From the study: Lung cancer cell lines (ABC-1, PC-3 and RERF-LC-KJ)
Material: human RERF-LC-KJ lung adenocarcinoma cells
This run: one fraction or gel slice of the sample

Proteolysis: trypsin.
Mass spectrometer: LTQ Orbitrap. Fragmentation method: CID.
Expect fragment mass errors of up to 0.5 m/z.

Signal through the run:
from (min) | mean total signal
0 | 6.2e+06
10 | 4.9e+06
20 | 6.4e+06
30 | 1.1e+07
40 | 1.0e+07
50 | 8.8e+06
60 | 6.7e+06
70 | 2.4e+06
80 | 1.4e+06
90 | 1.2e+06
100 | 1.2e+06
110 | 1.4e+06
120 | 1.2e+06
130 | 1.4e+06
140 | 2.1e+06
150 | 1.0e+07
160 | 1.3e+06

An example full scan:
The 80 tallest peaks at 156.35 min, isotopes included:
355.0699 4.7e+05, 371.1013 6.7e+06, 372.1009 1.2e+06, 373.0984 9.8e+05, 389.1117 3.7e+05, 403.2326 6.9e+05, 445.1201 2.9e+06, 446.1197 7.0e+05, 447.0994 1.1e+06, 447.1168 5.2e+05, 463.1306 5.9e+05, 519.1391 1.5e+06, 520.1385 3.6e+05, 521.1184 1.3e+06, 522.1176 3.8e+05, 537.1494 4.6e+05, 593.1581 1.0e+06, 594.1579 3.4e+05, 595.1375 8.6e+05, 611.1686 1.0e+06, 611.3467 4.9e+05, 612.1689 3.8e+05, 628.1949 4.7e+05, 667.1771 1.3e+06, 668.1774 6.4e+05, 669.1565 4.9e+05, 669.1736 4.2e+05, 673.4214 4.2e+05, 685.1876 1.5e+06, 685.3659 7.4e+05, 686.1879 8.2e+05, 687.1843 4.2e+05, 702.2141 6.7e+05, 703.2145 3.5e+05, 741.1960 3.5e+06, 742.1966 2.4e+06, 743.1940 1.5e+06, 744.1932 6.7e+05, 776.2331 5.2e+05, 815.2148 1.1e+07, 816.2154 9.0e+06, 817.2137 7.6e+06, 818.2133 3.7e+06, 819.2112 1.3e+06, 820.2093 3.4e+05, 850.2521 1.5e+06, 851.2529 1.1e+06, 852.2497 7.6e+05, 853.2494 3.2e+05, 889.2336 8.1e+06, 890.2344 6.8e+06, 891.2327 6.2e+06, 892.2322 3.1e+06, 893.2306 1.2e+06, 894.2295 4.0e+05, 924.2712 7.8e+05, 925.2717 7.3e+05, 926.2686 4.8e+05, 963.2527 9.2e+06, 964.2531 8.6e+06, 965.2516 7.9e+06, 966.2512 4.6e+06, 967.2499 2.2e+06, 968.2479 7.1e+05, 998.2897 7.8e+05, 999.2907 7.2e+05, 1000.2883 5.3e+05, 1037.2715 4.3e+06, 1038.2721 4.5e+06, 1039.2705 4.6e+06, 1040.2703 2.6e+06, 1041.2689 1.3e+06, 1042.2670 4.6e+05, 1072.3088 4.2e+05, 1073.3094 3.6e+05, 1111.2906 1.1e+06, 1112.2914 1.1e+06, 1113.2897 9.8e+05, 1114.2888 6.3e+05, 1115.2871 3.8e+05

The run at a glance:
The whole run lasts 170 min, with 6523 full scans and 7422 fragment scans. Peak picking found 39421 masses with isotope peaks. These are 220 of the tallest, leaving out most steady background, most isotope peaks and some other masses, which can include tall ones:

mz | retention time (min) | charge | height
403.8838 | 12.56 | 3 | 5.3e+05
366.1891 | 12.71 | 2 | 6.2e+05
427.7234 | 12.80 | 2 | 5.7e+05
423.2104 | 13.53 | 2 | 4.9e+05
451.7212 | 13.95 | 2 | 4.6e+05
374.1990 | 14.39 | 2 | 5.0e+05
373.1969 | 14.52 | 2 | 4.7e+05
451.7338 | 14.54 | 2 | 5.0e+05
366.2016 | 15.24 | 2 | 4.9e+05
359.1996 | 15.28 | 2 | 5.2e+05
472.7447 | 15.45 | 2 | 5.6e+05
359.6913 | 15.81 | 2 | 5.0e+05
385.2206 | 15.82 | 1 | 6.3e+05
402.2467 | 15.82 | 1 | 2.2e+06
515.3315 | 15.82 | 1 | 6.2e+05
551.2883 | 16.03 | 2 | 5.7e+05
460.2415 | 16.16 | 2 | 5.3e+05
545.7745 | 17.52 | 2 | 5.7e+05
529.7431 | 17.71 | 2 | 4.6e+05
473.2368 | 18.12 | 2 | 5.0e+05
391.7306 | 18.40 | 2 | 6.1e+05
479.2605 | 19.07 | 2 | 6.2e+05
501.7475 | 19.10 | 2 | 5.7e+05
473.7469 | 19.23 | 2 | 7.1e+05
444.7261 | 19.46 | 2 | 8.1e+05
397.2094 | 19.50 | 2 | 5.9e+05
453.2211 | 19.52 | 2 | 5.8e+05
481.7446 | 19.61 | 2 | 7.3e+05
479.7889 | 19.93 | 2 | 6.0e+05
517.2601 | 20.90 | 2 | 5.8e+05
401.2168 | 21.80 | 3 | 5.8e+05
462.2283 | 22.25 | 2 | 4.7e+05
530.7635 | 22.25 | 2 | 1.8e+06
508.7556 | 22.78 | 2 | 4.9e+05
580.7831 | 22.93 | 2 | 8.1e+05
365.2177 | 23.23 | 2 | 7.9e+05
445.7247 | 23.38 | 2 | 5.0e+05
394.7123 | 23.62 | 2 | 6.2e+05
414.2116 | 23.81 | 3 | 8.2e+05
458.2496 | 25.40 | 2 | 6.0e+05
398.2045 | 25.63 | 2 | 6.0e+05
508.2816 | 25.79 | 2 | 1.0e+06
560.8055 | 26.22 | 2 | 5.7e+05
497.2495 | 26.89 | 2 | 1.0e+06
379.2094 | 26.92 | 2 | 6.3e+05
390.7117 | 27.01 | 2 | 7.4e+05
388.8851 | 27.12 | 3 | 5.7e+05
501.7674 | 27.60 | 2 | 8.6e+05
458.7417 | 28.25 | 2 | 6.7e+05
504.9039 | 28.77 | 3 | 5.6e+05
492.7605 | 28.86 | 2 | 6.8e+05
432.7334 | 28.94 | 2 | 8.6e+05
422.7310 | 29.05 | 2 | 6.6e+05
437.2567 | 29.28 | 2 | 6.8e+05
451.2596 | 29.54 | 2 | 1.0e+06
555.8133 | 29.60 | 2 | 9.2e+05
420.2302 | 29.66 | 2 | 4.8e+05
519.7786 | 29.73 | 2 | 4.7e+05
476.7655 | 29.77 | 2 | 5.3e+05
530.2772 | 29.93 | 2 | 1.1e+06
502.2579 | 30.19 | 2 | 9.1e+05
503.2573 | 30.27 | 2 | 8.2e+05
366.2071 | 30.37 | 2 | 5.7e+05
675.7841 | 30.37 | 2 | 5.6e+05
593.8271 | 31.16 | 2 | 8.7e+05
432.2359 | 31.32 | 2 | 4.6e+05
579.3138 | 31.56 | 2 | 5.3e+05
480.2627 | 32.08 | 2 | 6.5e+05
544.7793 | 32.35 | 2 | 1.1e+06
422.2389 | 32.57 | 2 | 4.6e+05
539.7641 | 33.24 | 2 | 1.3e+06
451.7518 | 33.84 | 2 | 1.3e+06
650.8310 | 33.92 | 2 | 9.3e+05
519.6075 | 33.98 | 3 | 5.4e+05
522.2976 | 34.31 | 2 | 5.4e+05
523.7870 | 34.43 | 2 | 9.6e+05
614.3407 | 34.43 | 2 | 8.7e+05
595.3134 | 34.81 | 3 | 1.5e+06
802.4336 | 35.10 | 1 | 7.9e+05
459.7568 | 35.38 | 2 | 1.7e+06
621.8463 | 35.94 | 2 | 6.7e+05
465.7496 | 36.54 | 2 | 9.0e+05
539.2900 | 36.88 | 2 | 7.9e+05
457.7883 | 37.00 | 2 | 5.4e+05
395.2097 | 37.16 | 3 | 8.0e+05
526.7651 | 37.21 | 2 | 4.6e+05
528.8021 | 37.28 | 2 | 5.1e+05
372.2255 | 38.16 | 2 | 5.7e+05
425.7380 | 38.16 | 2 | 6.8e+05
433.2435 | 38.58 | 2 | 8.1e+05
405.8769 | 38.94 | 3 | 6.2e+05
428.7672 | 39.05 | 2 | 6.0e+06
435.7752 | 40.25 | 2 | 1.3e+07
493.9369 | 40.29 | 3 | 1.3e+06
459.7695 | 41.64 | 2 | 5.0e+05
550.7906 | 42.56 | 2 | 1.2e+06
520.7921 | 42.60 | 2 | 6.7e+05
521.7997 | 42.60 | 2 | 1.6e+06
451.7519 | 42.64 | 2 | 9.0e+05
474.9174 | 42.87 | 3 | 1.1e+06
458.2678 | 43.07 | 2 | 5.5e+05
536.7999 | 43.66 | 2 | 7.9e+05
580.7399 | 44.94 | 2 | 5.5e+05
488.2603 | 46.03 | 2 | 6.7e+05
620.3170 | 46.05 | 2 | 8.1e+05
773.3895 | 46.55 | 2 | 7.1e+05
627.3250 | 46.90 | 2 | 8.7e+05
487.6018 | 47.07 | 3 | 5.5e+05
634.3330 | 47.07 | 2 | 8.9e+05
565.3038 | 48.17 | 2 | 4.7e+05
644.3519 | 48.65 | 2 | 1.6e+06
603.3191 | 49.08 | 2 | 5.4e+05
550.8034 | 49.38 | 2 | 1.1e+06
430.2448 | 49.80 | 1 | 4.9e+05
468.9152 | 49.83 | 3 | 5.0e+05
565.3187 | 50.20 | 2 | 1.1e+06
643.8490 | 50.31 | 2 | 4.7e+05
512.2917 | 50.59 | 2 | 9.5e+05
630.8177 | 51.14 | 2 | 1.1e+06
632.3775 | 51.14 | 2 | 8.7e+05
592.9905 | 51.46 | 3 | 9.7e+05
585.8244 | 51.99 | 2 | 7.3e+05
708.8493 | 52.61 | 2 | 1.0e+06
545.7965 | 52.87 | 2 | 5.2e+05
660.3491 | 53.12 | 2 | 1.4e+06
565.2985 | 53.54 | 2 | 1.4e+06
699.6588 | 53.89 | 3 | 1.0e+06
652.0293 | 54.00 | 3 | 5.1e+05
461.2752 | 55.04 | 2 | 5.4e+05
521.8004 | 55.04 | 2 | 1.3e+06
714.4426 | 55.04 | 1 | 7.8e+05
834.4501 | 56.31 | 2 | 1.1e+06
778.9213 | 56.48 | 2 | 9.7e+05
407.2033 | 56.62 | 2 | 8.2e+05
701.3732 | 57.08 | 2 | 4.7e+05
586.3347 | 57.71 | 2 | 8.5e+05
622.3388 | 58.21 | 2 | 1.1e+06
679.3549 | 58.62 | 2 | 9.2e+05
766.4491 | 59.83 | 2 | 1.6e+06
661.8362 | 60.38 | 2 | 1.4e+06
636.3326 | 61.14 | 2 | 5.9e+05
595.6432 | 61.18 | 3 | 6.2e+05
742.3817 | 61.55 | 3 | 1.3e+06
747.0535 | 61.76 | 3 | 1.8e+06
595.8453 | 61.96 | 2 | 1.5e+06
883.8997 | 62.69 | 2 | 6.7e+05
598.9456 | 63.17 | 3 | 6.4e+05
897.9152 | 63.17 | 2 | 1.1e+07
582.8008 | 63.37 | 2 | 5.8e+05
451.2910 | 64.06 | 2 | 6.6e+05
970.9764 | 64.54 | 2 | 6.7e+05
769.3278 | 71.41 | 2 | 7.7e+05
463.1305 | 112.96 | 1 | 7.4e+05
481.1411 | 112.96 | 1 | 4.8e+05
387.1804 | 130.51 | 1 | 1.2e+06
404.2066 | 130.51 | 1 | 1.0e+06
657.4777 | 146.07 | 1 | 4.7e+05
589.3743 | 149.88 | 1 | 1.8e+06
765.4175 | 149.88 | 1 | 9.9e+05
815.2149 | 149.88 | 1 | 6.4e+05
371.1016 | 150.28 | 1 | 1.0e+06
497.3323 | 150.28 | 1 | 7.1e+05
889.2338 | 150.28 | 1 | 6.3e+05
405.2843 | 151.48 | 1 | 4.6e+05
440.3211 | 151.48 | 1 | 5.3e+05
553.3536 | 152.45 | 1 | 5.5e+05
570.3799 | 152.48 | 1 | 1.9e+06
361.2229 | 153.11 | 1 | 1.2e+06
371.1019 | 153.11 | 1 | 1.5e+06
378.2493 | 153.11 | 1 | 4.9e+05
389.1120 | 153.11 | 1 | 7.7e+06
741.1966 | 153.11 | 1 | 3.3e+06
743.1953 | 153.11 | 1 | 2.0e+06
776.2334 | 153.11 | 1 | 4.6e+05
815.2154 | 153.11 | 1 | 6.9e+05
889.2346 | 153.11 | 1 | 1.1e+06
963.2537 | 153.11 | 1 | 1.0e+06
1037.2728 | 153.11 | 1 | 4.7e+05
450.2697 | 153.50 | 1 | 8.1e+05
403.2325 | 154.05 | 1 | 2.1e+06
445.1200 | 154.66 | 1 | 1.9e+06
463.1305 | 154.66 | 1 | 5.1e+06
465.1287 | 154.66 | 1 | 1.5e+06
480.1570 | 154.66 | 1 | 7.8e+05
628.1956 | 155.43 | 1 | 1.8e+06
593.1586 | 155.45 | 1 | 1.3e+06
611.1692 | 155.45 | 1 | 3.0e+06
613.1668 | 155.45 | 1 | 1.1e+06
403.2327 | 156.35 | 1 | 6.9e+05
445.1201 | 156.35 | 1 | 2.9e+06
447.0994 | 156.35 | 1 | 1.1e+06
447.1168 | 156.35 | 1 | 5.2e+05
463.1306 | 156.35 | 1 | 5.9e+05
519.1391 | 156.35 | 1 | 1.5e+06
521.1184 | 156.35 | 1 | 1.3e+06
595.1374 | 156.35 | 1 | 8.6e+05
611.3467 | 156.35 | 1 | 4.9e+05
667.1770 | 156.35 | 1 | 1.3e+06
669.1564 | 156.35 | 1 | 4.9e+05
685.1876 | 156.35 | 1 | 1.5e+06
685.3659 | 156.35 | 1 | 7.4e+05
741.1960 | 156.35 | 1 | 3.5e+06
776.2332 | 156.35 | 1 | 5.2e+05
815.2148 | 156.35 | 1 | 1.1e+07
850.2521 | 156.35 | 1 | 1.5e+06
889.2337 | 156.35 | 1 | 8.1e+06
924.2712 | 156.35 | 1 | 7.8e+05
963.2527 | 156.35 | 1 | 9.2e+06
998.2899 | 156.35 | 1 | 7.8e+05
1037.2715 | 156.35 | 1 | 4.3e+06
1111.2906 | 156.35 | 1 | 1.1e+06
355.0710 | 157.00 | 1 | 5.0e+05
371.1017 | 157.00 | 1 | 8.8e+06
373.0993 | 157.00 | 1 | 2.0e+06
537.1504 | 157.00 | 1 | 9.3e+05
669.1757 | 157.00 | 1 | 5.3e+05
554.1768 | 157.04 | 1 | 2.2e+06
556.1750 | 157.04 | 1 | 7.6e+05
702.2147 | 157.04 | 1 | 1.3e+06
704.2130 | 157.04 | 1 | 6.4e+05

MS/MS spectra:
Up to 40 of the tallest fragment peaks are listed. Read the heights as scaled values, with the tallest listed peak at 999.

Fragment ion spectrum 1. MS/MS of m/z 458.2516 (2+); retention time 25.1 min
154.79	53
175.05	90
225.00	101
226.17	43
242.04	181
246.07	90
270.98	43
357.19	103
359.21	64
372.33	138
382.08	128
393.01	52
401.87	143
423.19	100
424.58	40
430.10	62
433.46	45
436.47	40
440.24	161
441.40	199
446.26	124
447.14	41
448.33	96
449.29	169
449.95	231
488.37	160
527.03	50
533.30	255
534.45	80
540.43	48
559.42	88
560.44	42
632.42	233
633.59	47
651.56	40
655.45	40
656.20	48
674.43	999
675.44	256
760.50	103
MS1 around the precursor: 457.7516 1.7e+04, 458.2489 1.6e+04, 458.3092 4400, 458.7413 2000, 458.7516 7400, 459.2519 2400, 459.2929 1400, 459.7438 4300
Likeliest peptide: LQDAEIAR
Assignment confidence: high
Fragment annotation: 175.05 = y1 | 225.00 = b2-NH3 | 242.04 = b2 | 246.07 = y2 | 357.19 = b3 | 359.21 = y3 | 401.87 = y7++ | 449.29 = precursor-H2O++ | 488.37 = y4 | 559.42 = y5 | 560.44 = y5 13C | 656.20 = y6-H2O | 674.43 = y6 | 675.44 = y6 13C

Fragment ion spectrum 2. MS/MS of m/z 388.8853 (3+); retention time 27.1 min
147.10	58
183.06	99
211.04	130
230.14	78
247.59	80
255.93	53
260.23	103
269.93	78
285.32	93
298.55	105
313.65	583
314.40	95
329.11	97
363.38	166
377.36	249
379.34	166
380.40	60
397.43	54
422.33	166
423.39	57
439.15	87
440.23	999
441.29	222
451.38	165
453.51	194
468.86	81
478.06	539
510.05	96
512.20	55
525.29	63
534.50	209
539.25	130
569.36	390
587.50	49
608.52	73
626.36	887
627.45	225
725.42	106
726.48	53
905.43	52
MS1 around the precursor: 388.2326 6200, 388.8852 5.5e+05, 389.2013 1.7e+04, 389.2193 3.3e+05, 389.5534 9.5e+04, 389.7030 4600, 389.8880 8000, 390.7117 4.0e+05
Likeliest peptide: PLTQVGGDHIK
Assignment confidence: high
Fragment annotation: 147.10 = y1 | 211.04 = b2 | 260.23 = y2 | 285.32 = y5++ | 298.55 = b6++ | 313.65 = y6++ | 363.38 = y7++ | 379.34 = y3-H2O | 380.40 = y3-H2O 13C | 397.43 = y3 | 422.33 = b4-H2O | 423.39 = b4-H2O 13C | 440.23 = b4 | 441.29 = b4 13C | 453.51 = b9++ | 468.86 = y9-H2O++ | 478.06 = y9++ | 510.05 = b10++ | 512.20 = y4 | 525.29 = y10-H2O++ | 534.50 = y10++ | 539.25 = b5 | 569.36 = y5 | 626.36 = y6 | 627.45 = y6 13C | 725.42 = y7 | 726.48 = y7 13C | 905.43 = b9

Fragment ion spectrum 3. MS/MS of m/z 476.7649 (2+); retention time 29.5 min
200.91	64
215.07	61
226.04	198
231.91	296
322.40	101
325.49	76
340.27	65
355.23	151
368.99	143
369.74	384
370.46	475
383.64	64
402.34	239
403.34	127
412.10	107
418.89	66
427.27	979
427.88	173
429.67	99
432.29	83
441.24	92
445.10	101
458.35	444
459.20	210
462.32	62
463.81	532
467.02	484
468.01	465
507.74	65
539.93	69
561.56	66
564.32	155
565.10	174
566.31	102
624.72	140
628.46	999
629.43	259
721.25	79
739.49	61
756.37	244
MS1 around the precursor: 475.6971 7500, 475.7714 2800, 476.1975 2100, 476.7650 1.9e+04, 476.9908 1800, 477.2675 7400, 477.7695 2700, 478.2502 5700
Likeliest peptide: VPQPEGLGR
Assignment confidence: high
Fragment annotation: 215.07 = y2-NH3 | 402.34 = y4 | 427.27 = y8++ | 628.46 = y6 | 629.43 = y6 13C | 721.25 = b7 | 739.49 = y7-NH3 | 756.37 = y7

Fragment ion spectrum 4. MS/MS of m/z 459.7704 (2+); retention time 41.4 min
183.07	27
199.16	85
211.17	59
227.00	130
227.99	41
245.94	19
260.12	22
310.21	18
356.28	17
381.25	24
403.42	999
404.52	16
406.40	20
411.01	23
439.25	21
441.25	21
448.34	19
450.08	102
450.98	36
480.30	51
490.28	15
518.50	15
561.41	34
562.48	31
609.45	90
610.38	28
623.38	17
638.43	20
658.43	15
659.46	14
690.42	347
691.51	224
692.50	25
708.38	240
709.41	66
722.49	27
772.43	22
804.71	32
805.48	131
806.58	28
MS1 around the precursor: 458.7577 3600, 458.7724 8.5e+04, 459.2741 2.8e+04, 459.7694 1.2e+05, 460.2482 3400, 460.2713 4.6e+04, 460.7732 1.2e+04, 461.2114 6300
Likeliest peptide: LPVEVAYK
Assignment confidence: high
Fragment annotation: 211.17 = b2 | 381.25 = y3 | 403.42 = y7++ | 439.25 = b4 | 480.30 = y4 | 609.45 = y5 or b6 | 690.42 = y6-H2O | 708.38 = y6 | 709.41 = y6 13C | 772.43 = b7 | 805.48 = y7 | 806.58 = y7 13C

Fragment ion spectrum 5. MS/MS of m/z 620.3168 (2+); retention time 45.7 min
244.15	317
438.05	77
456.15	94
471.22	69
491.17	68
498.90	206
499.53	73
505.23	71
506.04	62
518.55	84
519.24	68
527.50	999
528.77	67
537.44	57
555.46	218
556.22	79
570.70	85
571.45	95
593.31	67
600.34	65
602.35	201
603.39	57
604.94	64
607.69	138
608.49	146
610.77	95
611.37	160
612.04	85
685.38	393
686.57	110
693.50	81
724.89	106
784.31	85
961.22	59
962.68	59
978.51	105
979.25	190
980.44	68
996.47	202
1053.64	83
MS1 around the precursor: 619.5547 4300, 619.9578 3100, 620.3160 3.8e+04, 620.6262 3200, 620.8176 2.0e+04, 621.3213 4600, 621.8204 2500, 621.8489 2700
Likeliest peptide: GEGPDVDVNLPK
Assignment confidence: high
Fragment annotation: 244.15 = y2 or b3 | 438.05 = b5-H2O | 456.15 = b5 | 471.22 = y4 | 498.90 = y9++ | 527.50 = y10++ | 555.46 = b6 | 611.37 = precursor-H2O++ | 685.38 = y6 | 686.57 = y6 13C | 784.31 = y7 | 978.51 = b10-H2O or y9-H2O | 996.47 = b10 or y9 | 1053.64 = y10

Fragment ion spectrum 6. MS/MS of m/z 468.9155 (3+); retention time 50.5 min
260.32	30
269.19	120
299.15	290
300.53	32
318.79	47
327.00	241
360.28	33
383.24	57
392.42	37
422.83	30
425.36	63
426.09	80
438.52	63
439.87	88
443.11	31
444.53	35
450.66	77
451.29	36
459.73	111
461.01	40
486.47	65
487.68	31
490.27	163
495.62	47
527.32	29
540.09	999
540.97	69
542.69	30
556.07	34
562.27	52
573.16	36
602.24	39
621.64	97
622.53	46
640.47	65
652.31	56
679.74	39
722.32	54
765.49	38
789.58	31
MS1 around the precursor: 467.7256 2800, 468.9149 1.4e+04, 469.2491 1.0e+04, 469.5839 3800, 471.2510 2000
Likeliest peptide: YYVTIIDAPGHR
Assignment confidence: high
Fragment annotation: 269.19 = y5++ | 299.15 = a2 | 327.00 = b2 or y6++ | 383.24 = y7++ | 426.09 = b3 | 439.87 = y8++ | 490.27 = y9++ | 527.32 = b4 | 540.09 = y10++ | 621.64 = y11++ | 652.31 = y6 | 765.49 = y7

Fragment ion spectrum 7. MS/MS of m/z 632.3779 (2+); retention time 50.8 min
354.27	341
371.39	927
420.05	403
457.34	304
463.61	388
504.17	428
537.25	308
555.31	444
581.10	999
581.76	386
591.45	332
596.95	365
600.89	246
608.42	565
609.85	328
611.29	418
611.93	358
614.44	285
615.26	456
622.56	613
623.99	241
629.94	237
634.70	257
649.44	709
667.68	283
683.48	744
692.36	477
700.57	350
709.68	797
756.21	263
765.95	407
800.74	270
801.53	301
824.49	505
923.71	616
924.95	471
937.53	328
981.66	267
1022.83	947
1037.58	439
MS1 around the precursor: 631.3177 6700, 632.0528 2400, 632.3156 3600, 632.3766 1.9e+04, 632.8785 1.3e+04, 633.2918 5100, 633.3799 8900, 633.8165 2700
Likeliest peptide: LQVVDQPLPVR
Assignment confidence: high
Fragment annotation: 371.39 = y3 | 555.31 = b5 | 683.48 = b6 | 709.68 = y6 | 824.49 = y7 | 923.71 = y8 | 1022.83 = y9

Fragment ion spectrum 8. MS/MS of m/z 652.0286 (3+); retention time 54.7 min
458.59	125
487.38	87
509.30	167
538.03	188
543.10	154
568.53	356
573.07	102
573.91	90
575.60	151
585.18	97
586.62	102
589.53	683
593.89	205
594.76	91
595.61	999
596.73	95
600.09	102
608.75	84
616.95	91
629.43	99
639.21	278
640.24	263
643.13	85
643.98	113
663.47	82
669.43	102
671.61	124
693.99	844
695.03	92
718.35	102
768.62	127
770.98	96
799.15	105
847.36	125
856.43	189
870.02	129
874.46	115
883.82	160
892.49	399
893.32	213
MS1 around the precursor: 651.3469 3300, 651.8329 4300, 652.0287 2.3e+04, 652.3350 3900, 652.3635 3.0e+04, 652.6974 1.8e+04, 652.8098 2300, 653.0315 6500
Likeliest peptide: VAPEEHPVLLTEAPLNPK
Assignment confidence: fairly high
Fragment annotation: 568.53 = y5 | 593.89 = b11++ | 595.61 = y16+++ | 663.47 = b6 | 693.99 = b13++ | 768.62 = y7 | 799.15 = b15++ | 856.43 = b16++ | 892.49 = y16++

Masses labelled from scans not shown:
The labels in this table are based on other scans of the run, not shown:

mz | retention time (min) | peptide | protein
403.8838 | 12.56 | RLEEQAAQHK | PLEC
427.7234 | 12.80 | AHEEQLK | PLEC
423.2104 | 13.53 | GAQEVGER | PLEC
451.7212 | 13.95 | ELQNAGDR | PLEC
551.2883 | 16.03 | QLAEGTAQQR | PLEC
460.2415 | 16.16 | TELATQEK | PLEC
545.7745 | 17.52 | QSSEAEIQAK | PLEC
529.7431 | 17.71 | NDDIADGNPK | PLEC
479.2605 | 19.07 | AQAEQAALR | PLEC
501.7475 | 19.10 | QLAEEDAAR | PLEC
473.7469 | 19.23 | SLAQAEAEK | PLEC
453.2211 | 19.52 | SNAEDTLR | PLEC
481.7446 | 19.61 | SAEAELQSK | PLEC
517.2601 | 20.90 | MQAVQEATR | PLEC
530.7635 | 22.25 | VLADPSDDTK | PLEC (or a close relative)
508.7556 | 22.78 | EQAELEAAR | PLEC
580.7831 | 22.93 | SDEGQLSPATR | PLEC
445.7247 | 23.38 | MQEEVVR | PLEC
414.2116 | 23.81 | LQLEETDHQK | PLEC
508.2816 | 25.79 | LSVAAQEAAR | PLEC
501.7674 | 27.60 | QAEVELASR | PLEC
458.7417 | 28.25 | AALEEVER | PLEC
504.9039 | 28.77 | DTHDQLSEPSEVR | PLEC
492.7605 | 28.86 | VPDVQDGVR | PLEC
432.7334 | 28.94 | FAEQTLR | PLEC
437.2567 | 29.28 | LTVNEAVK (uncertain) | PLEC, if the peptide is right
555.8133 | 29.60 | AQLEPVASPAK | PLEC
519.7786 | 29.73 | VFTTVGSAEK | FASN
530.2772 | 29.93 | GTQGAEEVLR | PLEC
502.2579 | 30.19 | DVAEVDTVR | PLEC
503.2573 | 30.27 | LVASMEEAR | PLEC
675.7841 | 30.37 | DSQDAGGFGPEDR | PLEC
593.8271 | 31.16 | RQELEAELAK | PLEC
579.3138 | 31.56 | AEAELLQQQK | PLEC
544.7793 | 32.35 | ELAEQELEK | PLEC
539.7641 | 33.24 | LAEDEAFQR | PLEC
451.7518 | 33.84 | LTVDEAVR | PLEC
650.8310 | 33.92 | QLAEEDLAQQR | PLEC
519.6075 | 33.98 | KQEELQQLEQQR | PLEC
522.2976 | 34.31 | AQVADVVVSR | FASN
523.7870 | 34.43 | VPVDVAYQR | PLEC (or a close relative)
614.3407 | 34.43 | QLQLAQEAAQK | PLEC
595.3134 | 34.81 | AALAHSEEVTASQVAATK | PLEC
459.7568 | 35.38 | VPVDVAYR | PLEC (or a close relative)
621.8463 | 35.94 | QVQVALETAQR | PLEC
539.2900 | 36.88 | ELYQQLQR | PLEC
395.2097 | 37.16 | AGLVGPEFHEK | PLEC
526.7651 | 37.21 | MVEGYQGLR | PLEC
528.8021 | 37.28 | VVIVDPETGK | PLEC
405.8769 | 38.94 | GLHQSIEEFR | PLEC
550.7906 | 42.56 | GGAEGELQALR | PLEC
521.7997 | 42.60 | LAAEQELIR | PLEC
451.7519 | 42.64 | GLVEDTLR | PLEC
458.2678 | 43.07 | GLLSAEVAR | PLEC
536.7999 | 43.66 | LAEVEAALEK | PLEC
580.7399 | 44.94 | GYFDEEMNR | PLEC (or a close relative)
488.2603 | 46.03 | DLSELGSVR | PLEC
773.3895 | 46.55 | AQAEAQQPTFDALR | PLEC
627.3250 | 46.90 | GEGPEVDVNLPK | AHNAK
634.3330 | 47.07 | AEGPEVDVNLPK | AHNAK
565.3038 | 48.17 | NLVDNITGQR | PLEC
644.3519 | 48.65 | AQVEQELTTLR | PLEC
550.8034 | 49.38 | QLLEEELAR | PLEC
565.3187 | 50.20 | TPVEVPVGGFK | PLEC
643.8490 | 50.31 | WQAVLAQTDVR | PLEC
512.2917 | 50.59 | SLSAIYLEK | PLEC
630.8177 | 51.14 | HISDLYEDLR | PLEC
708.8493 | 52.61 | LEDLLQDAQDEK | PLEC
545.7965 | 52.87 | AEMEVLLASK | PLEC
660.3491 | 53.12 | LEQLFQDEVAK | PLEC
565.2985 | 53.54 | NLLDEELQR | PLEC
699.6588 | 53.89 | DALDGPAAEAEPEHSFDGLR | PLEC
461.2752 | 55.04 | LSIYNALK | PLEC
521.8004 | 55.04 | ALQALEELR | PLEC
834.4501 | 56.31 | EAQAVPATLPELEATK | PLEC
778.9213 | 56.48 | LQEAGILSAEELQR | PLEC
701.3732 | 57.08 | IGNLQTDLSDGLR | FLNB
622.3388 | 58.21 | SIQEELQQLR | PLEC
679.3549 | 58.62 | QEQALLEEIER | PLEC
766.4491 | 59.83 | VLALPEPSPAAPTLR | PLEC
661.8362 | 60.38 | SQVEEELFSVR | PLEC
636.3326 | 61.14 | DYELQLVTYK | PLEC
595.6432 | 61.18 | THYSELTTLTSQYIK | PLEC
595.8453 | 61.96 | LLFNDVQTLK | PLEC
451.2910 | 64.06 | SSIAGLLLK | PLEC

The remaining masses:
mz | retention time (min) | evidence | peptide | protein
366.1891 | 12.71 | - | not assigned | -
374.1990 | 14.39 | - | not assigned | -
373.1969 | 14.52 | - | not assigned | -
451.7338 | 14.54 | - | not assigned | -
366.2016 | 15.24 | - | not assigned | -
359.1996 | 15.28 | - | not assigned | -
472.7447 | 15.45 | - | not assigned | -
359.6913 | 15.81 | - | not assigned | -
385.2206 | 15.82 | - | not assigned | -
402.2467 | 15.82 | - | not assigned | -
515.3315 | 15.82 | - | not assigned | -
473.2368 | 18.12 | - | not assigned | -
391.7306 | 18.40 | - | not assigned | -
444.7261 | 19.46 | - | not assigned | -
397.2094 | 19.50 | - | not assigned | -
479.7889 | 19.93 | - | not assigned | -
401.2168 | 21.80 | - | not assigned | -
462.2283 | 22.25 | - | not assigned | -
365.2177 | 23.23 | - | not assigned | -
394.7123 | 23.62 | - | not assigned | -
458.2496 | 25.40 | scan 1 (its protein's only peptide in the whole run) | LQDAEIAR | S100A6 (rests on one peptide)
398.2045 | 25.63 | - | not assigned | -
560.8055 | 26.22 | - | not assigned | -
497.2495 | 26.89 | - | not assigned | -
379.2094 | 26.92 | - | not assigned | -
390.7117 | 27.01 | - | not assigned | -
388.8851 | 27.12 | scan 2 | PLTQVGGDHIK | FLNB
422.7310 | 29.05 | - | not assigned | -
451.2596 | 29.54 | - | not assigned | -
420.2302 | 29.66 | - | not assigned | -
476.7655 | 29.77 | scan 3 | VPQPEGLGR | PLEC
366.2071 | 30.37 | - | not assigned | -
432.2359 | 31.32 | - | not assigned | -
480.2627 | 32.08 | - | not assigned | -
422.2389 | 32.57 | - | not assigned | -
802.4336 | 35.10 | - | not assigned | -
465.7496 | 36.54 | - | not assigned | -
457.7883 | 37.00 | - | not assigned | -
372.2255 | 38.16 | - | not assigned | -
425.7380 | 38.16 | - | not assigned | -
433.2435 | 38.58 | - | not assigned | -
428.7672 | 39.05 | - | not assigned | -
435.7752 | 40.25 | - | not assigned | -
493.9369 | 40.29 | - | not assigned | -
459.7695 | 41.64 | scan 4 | LPVEVAYK | PLEC
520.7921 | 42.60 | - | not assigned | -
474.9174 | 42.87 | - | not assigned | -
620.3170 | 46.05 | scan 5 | GEGPDVDVNLPK | AHNAK
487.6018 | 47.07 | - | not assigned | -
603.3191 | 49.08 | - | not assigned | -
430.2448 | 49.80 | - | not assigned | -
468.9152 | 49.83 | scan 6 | YYVTIIDAPGHR | EEF1A1 (or a close relative)
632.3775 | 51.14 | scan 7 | LQVVDQPLPVR | FASN
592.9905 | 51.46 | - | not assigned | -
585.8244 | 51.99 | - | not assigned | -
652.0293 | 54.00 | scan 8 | VAPEEHPVLLTEAPLNPK | ACTG1 (or a close relative)
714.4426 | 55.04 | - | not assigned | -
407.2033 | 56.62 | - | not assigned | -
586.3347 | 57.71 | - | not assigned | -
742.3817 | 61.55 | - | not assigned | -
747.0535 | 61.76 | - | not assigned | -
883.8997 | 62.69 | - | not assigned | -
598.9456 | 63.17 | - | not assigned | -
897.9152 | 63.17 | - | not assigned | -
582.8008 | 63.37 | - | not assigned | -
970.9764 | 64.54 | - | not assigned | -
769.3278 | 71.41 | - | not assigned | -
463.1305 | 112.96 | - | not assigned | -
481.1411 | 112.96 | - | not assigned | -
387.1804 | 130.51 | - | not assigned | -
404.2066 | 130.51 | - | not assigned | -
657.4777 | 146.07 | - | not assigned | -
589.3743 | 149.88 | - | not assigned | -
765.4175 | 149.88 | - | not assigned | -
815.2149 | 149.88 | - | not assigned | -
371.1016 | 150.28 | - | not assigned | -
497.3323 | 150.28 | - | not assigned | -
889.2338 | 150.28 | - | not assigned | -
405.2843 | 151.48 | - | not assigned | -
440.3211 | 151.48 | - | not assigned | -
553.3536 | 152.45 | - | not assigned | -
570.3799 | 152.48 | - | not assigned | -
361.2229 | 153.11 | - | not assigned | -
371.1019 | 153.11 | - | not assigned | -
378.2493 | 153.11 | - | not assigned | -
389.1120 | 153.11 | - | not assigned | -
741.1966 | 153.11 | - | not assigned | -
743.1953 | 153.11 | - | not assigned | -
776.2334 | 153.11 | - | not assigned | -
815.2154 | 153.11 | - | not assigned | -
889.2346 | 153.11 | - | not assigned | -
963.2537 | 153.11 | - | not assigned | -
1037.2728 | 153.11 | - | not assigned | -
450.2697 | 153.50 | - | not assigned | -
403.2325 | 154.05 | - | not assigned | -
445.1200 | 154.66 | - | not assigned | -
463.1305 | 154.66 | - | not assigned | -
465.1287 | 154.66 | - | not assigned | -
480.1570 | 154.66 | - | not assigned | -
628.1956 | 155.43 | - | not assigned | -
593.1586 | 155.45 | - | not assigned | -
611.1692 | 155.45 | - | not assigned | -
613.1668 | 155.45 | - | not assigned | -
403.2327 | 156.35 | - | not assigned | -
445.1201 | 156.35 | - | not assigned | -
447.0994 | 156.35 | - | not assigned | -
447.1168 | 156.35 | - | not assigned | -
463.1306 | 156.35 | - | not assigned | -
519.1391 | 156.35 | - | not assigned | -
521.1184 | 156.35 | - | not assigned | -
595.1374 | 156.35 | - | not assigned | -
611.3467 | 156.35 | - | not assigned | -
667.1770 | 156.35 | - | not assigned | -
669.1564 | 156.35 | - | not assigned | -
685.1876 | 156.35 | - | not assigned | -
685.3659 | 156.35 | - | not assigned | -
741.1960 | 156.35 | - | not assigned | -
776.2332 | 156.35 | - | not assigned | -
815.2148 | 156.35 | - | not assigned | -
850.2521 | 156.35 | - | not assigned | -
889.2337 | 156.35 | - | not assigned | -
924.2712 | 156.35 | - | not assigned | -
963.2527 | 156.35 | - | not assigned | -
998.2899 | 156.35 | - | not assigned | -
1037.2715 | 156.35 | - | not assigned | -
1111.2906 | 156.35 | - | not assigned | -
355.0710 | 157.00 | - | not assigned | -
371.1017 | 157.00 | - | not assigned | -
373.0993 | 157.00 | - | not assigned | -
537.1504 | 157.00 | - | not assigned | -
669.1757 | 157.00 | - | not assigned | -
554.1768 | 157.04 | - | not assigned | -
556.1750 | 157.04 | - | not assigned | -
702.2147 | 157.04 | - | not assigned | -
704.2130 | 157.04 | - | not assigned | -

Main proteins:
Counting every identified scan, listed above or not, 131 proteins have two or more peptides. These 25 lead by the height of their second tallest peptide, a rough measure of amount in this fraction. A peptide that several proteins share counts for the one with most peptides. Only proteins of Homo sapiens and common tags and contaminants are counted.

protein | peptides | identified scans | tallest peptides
Trypsin (P00761, Sus scrofa), a common contaminant | 7 | 22 | 1.1e+07 2.0e+06 1.5e+06
Plectin (PLEC, Q15149) | 243 | 419 | 1.8e+06 1.7e+06 1.6e+06
Elongation factor 1-alpha 1 (EEF1A1, P68104) (or a close relative) | 9 | 14 | 1.2e+06 1.1e+06 5.0e+05
Neuroblast differentiation-associated protein AHNAK (AHNAK, Q09666) | 111 | 138 | 8.9e+05 8.7e+05 8.1e+05
Fatty acid synthase (FASN, P49327) | 62 | 83 | 8.7e+05 5.4e+05 4.7e+05
Filamin-B (FLNB, O75369) | 68 | 104 | 5.7e+05 4.9e+05 4.7e+05
Ubiquitin-ribosomal protein eL40 fusion protein (UBA52, P62987) (or a close relative) | 4 | 4 | 6.8e+05 3.0e+05 6.5e+04
Actin, cytoplasmic 2 (ACTG1, P63261) (or a close relative) | 9 | 13 | 5.1e+05 2.7e+05 2.1e+05
Spectrin alpha chain, non-erythrocytic 1 (SPTAN1, Q13813) | 77 | 91 | 2.9e+05 2.5e+05 2.4e+05
Desmoplakin (DSP, P15924) | 64 | 73 | 2.6e+05 2.3e+05 2.2e+05
Filamin-A (FLNA, P21333) | 35 | 36 | 2.5e+05 2.2e+05 2.1e+05
Spectrin beta chain, non-erythrocytic 1 (SPTBN1, Q01082) | 60 | 77 | 2.8e+05 2.0e+05 1.8e+05
Epiplakin (EPPK1, P58107) | 45 | 54 | 2.5e+05 2.0e+05 1.9e+05
Cytoplasmic dynein 1 heavy chain 1 (DYNC1H1, Q14204) | 93 | 110 | 2.0e+05 1.8e+05 1.7e+05
Protein AHNAK2 (AHNAK2, Q8IVF2) | 46 | 52 | 3.5e+05 1.6e+05 1.0e+05
L-lactate dehydrogenase A chain (LDHA, P00338) | 6 | 7 | 1.8e+05 1.6e+05 1.1e+05
Sarcoplasmic/endoplasmic reticulum calcium ATPase 2 (ATP2A2, P16615) | 14 | 17 | 3.6e+05 1.5e+05 1.5e+05
Heat shock protein HSP 90-beta (HSP90AB1, P08238) | 12 | 13 | 1.4e+05 1.4e+05 1.1e+05
Reticulon-4 (RTN4, Q9NQC3) | 3 | 3 | 1.3e+05 1.2e+05 2.2e+04
Sodium/potassium-transporting ATPase subunit alpha-1 (ATP1A1, P05023) | 14 | 15 | 1.4e+05 1.0e+05 8.7e+04
Amino acid transporter heavy chain SLC3A2 (SLC3A2, P08195) | 13 | 14 | 1.8e+05 9.8e+04 9.4e+04
Stalled ribosome sensor GCN1 (GCN1, Q92616) | 36 | 41 | 9.6e+04 9.5e+04 8.8e+04
DNA-dependent protein kinase catalytic subunit (PRKDC, P78527) | 54 | 58 | 1.1e+05 9.4e+04 9.2e+04
Neutral amino acid transporter B(0) (SLC1A5, Q15758) | 5 | 5 | 1.0e+05 8.6e+04 6.1e+04
Protein transport protein Sec16A (SEC16A, O15027) | 21 | 22 | 1.1e+05 8.5e+04 6.8e+04